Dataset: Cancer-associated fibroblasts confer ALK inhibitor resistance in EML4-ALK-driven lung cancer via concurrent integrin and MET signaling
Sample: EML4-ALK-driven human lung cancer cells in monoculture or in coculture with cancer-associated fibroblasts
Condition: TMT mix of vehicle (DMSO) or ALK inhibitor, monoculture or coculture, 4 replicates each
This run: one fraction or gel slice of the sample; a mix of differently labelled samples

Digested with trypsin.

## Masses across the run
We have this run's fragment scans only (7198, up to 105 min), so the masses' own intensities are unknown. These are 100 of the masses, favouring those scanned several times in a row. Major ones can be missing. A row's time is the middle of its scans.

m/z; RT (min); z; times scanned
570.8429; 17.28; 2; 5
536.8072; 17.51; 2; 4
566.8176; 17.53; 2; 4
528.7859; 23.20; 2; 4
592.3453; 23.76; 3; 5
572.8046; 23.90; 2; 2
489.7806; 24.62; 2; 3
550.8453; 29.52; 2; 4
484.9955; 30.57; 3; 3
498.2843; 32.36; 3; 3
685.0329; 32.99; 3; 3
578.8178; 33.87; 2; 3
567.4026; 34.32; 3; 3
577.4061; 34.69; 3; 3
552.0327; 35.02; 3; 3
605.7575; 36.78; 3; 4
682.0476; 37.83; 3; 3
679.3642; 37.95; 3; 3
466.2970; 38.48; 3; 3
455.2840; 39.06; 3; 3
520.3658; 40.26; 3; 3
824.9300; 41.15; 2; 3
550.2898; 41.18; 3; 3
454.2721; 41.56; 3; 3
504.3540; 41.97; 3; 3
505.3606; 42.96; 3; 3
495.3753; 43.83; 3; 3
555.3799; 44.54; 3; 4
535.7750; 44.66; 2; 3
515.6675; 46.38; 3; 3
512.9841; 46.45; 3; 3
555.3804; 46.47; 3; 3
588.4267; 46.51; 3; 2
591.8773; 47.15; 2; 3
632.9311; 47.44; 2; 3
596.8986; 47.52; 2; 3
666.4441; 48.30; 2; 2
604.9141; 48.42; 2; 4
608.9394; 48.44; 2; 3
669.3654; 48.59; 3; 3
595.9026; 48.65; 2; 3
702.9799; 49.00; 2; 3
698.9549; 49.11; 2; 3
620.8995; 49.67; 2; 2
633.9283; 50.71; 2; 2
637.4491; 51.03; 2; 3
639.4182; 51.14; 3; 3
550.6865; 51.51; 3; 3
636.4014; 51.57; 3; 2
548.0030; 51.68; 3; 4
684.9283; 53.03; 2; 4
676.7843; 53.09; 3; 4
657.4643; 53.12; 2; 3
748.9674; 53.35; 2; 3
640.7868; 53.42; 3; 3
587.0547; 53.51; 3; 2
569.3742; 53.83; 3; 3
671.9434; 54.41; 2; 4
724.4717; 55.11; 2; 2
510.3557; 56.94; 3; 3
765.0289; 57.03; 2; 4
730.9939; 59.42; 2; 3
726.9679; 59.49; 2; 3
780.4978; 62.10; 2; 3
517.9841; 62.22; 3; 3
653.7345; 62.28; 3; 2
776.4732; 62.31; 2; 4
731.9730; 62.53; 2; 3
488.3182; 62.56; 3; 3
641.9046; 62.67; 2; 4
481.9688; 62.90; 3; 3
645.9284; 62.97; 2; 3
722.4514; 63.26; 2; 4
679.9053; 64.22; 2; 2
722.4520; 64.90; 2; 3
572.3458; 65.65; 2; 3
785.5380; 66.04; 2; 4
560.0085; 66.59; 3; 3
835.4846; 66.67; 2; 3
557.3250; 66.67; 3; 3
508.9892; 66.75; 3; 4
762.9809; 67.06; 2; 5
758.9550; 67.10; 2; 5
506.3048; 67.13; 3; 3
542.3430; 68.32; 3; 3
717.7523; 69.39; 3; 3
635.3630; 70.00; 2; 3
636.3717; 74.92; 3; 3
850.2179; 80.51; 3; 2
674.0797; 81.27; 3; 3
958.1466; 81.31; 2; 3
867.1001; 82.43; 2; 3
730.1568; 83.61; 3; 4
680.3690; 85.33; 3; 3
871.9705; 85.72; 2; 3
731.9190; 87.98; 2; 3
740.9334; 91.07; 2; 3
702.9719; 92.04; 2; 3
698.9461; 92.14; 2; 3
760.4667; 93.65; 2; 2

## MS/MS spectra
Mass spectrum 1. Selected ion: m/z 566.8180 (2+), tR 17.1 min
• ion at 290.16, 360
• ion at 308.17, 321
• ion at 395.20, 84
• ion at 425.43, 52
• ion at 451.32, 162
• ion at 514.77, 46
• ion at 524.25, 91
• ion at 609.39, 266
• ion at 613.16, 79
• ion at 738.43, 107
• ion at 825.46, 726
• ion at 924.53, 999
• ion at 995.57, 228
Peptide: HAVSEGTK(tmtpro)
How sure: 99%
Peak annotations: [(451.32, "y1"), (609.39, "y3"), (738.43, "y4"), (825.46, "y5"), (924.53, "y6"), (995.57, "y7"), (308.17, "b3"), (395.20, "b4"), (524.25, "b5"), (290.16, "b3-18")]

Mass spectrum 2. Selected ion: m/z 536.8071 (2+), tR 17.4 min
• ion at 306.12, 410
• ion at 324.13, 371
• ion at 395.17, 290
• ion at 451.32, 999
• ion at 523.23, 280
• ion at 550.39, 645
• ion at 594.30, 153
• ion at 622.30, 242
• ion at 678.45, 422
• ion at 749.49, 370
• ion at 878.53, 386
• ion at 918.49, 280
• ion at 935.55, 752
Peptide: HGEAQVK(tmtpro)
How sure: 99%
Peak annotations: [(451.32, "y1"), (550.39, "y2"), (678.45, "y3"), (749.49, "y4"), (878.53, "y5"), (935.55, "y6"), (324.13, "b3"), (395.17, "b4"), (523.23, "b5"), (622.30, "b6"), (306.12, "b3-18"), (594.30, "a6")]

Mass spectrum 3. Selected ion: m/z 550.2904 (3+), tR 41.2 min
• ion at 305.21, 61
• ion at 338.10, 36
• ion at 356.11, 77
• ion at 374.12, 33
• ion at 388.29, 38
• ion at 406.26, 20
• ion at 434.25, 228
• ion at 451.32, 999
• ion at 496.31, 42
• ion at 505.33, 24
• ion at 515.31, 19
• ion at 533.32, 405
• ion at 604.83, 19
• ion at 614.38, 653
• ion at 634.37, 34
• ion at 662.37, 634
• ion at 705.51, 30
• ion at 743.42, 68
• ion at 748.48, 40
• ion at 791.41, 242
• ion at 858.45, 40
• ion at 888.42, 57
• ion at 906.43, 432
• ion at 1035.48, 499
Peptide: (tmtpro)-EVEEDEYK(tmtpro)
How sure: 99%
Peak annotations: [(451.32, "y1"), (614.38, "y2"), (743.42, "y3"), (858.45, "y4"), (434.25, "b1"), (533.32, "b2"), (662.37, "b3"), (791.41, "b4"), (906.43, "b5"), (1035.48, "b6"), (515.31, "b2-18"), (888.42, "b5-18"), (406.26, "a1"), (505.33, "a2"), (634.37, "a3"), (356.11, "EED-18 internal"), (374.12, "EED internal"), (305.21, "cleaved tag")]

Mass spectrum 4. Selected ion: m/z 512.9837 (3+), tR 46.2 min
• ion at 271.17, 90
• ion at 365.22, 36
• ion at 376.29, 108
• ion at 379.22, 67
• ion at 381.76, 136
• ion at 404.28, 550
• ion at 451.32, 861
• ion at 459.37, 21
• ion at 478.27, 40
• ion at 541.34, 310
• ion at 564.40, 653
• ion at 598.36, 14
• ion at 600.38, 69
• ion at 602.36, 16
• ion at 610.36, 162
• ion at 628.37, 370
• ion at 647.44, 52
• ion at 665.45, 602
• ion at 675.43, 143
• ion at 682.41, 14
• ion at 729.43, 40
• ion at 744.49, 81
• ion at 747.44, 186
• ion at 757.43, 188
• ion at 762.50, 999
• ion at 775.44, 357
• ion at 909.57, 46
Peptide: (tmtpro)-VHSFPTLK(tmtpro)
How sure: 99%
Peak annotations: [(451.32, "y1"), (564.40, "y2"), (665.45, "y3"), (762.50, "y4"), (381.76, "y4(2+)"), (909.57, "y5"), (404.28, "b1"), (541.34, "b2"), (271.17, "b2(2+)"), (628.37, "b3"), (775.44, "b4"), (647.44, "y3-18"), (744.49, "y4-18"), (610.36, "b3-18"), (757.43, "b4-18"), (379.22, "b4-18(2+)"), (478.27, "b6-18(2+)"), (376.29, "a1"), (600.38, "a3"), (747.44, "a4")]

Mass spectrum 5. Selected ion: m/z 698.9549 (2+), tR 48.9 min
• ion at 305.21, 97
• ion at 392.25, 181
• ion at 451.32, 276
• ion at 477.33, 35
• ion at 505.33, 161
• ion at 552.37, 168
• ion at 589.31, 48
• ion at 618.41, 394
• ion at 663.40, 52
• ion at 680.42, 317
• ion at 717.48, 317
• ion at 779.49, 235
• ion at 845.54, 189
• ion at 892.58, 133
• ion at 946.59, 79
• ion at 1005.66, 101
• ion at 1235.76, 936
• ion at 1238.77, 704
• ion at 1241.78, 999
Peptide: (tmtpro)-SLLVQTK(tmtpro)
How sure: 99%
Peak annotations: [(451.32, "y1"), (552.37, "y2"), (680.42, "y3"), (779.49, "y4"), (892.58, "y5"), (1005.66, "y6"), (392.25, "b1"), (505.33, "b2"), (618.41, "b3"), (717.48, "b4"), (845.54, "b5"), (946.59, "b6"), (663.40, "y3-17"), (477.33, "a2")]

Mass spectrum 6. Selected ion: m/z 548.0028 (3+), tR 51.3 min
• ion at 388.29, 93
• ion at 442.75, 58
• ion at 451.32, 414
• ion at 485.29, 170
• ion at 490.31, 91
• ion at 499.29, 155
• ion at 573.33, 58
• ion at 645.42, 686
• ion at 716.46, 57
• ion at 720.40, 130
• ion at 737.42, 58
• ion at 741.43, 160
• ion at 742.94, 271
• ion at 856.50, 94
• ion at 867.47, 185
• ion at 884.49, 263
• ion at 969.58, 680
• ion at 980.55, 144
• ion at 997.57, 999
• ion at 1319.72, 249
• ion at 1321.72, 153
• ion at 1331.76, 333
Peptide: (tmtpro)-REFFLPPK(tmtpro)
How sure: 95%
Peak annotations: [(451.32, "y1"), (645.42, "y3"), (737.42, "b3"), (884.49, "b4"), (442.75, "b4(2+)"), (997.57, "b5"), (499.29, "b5(2+)"), (573.33, "b2-17"), (720.40, "b3-17"), (867.47, "b4-17"), (980.55, "b5-17"), (856.50, "a4"), (969.58, "a5")]

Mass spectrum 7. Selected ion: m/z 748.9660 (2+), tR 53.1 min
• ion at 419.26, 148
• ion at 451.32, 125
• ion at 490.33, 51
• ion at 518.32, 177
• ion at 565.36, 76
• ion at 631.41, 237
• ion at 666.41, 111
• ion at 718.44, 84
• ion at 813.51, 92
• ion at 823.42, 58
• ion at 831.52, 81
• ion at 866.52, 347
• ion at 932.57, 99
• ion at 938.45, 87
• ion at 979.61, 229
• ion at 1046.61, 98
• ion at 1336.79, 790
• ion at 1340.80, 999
Peptide: (tmtpro)-NVLSLTNK(tmtpro)
How sure: 99%
Peak annotations: [(451.32, "y1"), (565.36, "y2"), (666.41, "y3"), (866.52, "y5"), (979.61, "y6"), (419.26, "b1"), (518.32, "b2"), (631.41, "b3"), (718.44, "b4"), (831.52, "b5"), (932.57, "b6"), (1046.61, "b7"), (813.51, "b5-18"), (490.33, "a2")]

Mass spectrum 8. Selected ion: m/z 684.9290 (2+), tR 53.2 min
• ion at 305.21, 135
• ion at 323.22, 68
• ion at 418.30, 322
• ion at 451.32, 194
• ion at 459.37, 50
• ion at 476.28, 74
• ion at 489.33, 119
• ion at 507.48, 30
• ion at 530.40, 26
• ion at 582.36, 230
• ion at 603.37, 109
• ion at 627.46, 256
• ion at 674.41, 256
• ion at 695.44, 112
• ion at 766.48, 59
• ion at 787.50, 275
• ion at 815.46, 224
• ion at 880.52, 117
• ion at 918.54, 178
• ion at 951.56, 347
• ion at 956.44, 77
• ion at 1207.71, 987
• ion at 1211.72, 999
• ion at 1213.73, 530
Peptide: (tmtpro)-IANAIMK(tmtpro)
How sure: 99%
Peak annotations: [(451.32, "y1"), (582.36, "y2"), (695.44, "y3"), (766.48, "y4"), (880.52, "y5"), (951.56, "y6"), (418.30, "b1"), (489.33, "b2"), (603.37, "b3"), (674.41, "b4"), (787.50, "b5"), (918.54, "b6"), (305.21, "cleaved tag")]

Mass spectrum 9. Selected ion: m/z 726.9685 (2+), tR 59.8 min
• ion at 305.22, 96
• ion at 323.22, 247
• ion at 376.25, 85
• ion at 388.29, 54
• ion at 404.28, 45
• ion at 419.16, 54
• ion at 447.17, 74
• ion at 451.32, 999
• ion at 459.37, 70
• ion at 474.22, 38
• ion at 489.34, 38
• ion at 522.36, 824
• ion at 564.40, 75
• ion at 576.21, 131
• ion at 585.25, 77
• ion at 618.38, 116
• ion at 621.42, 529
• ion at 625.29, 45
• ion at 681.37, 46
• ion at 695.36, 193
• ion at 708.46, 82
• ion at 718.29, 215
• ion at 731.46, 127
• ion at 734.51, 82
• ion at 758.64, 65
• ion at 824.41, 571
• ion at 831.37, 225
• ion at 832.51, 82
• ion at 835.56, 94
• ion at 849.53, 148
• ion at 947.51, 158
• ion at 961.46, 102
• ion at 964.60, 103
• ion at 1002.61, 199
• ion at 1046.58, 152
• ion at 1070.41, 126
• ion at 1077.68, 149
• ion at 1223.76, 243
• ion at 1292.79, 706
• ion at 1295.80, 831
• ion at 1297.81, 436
Peptide: (tmtpro)-ALELTGLK(tmtpro)
How sure: 99%
Peak annotations: [(451.32, "y1"), (564.40, "y2"), (621.42, "y3"), (835.56, "y5"), (964.60, "y6"), (1077.68, "y7"), (376.25, "b1"), (489.34, "b2"), (618.38, "b3"), (731.46, "b4"), (832.51, "b5"), (1002.61, "b7"), (305.22, "cleaved tag")]

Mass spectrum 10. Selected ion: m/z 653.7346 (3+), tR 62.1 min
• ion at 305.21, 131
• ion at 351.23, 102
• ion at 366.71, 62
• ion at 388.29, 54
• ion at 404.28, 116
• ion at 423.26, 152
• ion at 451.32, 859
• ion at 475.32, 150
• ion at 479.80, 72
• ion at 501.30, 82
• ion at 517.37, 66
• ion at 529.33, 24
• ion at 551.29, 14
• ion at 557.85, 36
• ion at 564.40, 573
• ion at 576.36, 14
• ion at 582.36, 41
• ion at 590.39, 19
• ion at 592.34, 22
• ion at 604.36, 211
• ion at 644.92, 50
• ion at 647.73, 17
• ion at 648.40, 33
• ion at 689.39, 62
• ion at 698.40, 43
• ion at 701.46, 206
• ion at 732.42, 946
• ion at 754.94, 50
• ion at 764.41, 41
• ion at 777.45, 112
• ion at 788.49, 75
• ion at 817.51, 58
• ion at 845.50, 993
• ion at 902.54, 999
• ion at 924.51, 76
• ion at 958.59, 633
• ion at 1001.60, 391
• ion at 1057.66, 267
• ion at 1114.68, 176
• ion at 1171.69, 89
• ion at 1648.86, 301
Peptide: (tmtpro)-GLEQLLVGGSHLK(tmtpro)
How sure: 99%
Peak annotations: [(451.32, "y1"), (564.40, "y2"), (701.46, "y3"), (351.23, "y3(2+)"), (788.49, "y4"), (423.26, "y5(2+)"), (902.54, "y6"), (1001.60, "y7"), (501.30, "y7(2+)"), (557.85, "y8(2+)"), (475.32, "b2"), (604.36, "b3"), (732.42, "b4"), (845.50, "b5"), (958.59, "b6"), (1057.66, "b7"), (1114.68, "b8"), (1171.69, "b9"), (698.40, "b11(2+)"), (754.94, "b12(2+)"), (689.39, "b11-18(2+)"), (576.36, "a3"), (817.51, "a5"), (647.73, "prec-18(3+)"), (305.21, "cleaved tag")]

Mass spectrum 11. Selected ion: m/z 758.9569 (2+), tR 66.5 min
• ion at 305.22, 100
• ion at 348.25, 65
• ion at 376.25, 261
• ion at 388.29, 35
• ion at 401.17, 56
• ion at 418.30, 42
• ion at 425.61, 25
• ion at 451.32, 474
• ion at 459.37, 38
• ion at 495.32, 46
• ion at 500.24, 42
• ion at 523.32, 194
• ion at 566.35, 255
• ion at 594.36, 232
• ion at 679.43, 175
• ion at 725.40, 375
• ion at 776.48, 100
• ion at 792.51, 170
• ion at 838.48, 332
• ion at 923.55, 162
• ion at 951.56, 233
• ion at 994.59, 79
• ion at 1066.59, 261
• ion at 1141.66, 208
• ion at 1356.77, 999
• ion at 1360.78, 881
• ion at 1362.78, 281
Peptide: (tmtpro)-AFAMIIDK(tmtpro)
How sure: 99%
Peak annotations: [(451.32, "y1"), (566.35, "y2"), (679.43, "y3"), (792.51, "y4"), (923.55, "y5"), (994.59, "y6"), (1141.66, "y7"), (376.25, "b1"), (523.32, "b2"), (594.36, "b3"), (725.40, "b4"), (838.48, "b5"), (951.56, "b6"), (1066.59, "b7"), (348.25, "a1"), (495.32, "a2"), (305.22, "cleaved tag")]

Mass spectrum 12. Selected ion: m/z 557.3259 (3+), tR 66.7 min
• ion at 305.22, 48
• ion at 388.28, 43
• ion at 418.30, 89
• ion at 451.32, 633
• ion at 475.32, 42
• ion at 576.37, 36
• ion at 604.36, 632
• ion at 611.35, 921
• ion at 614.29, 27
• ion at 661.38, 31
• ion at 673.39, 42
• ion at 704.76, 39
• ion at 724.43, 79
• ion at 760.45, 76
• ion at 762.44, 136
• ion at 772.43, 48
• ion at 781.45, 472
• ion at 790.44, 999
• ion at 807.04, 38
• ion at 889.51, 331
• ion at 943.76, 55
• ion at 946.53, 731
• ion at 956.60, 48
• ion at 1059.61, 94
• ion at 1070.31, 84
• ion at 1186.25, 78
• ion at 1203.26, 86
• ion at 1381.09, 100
Peptide: (tmtpro)-LGEWVGLC(cam)K(tmtpro)
How sure: 99%
Peak annotations: [(451.32, "y1"), (611.35, "y2"), (724.43, "y3"), (781.45, "y4"), (418.30, "b1"), (475.32, "b2"), (604.36, "b3"), (790.44, "b4"), (889.51, "b5"), (946.53, "b6"), (1059.61, "b7"), (772.43, "b4-18"), (576.37, "a3"), (762.44, "a4"), (305.22, "cleaved tag")]

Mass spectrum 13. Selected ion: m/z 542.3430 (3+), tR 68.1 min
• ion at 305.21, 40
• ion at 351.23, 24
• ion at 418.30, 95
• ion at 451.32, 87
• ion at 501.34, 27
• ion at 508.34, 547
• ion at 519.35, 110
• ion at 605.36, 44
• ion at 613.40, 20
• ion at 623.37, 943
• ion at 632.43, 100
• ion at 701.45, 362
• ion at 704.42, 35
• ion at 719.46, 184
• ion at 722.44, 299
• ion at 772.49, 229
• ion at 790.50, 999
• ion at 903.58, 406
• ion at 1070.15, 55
Peptide: (tmtpro)-LTLSALVDGK(tmtpro)
How sure: 99%
Peak annotations: [(451.32, "y1"), (508.34, "y2"), (623.37, "y3"), (722.44, "y4"), (418.30, "b1"), (519.35, "b2"), (632.43, "b3"), (719.46, "b4"), (790.50, "b5"), (903.58, "b6"), (605.36, "y3-18"), (704.42, "y4-18"), (501.34, "b2-18"), (701.45, "b4-18"), (772.49, "b5-18"), (305.21, "cleaved tag")]

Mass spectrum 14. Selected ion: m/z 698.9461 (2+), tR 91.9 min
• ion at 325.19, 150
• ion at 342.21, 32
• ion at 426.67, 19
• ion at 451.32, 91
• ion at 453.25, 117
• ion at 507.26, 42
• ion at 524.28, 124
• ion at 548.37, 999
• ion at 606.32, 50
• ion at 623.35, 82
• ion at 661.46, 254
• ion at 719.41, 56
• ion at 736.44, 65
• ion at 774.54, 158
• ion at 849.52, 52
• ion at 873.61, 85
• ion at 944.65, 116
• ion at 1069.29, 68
Peptide: (tmtpro)-FGNILPK(tmtpro)
How sure: 98%
Peak annotations: [(451.32, "y1"), (548.37, "y2"), (661.46, "y3"), (774.54, "y4"), (623.35, "b3"), (736.44, "b4"), (849.52, "b5"), (606.32, "b3-17"), (719.41, "b4-17")]

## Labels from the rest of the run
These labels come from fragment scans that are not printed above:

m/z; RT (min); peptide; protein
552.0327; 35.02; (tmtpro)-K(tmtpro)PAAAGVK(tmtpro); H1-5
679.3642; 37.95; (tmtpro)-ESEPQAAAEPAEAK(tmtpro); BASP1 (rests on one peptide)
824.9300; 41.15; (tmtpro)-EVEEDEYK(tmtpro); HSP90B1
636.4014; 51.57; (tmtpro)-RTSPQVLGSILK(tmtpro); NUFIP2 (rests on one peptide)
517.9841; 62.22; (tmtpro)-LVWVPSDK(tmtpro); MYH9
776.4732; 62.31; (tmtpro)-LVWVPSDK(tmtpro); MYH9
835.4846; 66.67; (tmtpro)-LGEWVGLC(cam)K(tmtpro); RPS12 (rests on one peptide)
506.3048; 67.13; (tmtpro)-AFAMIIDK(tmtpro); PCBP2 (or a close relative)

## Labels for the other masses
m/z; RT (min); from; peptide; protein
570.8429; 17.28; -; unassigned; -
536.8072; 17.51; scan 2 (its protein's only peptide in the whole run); HGEAQVK(tmtpro); PGAM4 (or a close relative) (rests on one peptide)
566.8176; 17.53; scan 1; HAVSEGTK(tmtpro); H2BC26 (or a close relative)
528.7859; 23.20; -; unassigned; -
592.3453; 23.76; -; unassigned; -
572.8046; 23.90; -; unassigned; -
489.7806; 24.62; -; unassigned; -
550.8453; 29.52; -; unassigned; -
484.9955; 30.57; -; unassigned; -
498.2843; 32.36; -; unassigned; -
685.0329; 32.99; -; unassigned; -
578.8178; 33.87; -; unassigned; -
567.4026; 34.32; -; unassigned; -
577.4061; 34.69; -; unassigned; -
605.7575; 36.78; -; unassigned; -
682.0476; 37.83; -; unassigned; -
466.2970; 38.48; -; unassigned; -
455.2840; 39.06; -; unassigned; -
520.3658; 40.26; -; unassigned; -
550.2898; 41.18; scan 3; (tmtpro)-EVEEDEYK(tmtpro); HSP90B1
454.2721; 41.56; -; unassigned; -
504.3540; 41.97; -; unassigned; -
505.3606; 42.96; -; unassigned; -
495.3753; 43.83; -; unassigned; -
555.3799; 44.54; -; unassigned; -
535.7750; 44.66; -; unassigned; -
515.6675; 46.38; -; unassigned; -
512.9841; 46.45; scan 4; (tmtpro)-VHSFPTLK(tmtpro); P4HB
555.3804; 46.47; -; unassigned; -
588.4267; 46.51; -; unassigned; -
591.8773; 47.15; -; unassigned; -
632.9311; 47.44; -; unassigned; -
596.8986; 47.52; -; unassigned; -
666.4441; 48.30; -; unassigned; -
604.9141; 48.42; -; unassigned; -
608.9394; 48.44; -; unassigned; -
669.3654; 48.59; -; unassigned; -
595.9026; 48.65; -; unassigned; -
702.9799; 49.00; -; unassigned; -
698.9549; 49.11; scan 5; (tmtpro)-SLLVQTK(tmtpro); RPL3
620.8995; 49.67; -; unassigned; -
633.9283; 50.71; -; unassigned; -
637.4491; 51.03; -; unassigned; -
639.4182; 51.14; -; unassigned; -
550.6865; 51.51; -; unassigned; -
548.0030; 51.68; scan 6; (tmtpro)-REFFLPPK(tmtpro); MYOF
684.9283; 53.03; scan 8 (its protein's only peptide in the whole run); (tmtpro)-IANAIMK(tmtpro); FH (rests on one peptide)
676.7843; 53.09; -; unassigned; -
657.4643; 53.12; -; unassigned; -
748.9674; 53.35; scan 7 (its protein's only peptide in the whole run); (tmtpro)-NVLSLTNK(tmtpro); ITGB1 (rests on one peptide)
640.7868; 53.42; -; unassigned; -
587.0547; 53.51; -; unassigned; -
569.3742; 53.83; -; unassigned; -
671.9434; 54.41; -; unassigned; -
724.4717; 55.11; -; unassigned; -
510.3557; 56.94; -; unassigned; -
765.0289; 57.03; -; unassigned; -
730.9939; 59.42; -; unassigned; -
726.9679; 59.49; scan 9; (tmtpro)-ALELTGLK(tmtpro); NCL
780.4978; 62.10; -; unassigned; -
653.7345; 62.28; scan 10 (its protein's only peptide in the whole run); (tmtpro)-GLEQLLVGGSHLK(tmtpro); COL6A1 (rests on one peptide)
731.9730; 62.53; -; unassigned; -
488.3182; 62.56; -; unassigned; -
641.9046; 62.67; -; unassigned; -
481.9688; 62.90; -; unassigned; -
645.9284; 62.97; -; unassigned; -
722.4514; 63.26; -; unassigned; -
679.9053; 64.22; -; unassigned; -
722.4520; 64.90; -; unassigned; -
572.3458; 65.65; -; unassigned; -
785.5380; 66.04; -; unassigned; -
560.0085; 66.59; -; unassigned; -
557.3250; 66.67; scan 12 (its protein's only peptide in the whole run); (tmtpro)-LGEWVGLC(cam)K(tmtpro); RPS12 (rests on one peptide)
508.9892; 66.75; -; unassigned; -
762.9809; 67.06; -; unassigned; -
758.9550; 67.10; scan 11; (tmtpro)-AFAMIIDK(tmtpro); PCBP2 (or a close relative)
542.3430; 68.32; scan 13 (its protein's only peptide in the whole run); (tmtpro)-LTLSALVDGK(tmtpro); VDAC2 (rests on one peptide)
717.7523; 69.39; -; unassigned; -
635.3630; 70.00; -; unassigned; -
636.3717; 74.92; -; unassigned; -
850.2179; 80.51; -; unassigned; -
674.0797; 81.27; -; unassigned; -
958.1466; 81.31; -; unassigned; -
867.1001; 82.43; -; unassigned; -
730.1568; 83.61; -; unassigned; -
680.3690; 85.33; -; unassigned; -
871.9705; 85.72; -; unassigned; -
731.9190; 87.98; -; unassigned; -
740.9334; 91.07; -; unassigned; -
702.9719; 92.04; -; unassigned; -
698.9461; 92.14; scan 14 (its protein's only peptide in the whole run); (tmtpro)-FGNILPK(tmtpro); ABCA12 (rests on one peptide)
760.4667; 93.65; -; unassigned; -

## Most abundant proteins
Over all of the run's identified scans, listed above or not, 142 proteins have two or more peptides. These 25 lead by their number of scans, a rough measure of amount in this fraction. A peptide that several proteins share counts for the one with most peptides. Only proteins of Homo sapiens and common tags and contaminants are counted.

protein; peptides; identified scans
Myosin-9 (MYH9, P35579); 15; 23
Filamin-A (FLNA, P21333); 15; 16
Actin, cytoplasmic 1 (ACTB, P60709) (or a close relative); 7; 13
Glyceraldehyde-3-phosphate dehydrogenase (GAPDH, P04406); 8; 12
Histone H2B type 3-B (H2BC26, Q8N257) (or a close relative); 4; 12
Protein disulfide-isomerase (P4HB, P07237); 8; 11
Heat shock protein HSP 90-alpha (HSP90AA1, P07900); 8; 9
Neuroblast differentiation-associated protein AHNAK (AHNAK, Q09666); 8; 9
Annexin A2 (ANXA2, P07355) (or a close relative); 7; 9
Vimentin (VIM, P08670); 5; 9
Large ribosomal subunit protein uL3 (RPL3, P39023); 3; 9
Cofilin-1 (CFL1, P23528); 7; 8
Elongation factor 1-alpha 1 (EEF1A1, P68104) (or a close relative); 7; 8
Heat shock cognate 71 kDa protein (HSPA8, P11142); 7; 8
Histone H1.4 (H1-4, P10412); 6; 8
60 kDa heat shock protein, mitochondrial (HSPD1, P10809); 5; 8
Serpin H1 (SERPINH1, P50454); 5; 8
Prelamin-A/C (LMNA, P02545); 6; 7
Nucleolin (NCL, P19338); 6; 7
Profilin-1 (PFN1, P07737); 5; 7
Cytoplasmic dynein 1 heavy chain 1 (DYNC1H1, Q14204); 4; 7
Endoplasmin (HSP90B1, P14625); 4; 7
Alpha-enolase (ENO1, P06733); 6; 6
Pyruvate kinase PKM (PKM, P14618); 6; 6
Calreticulin (CALR, P27797); 4; 6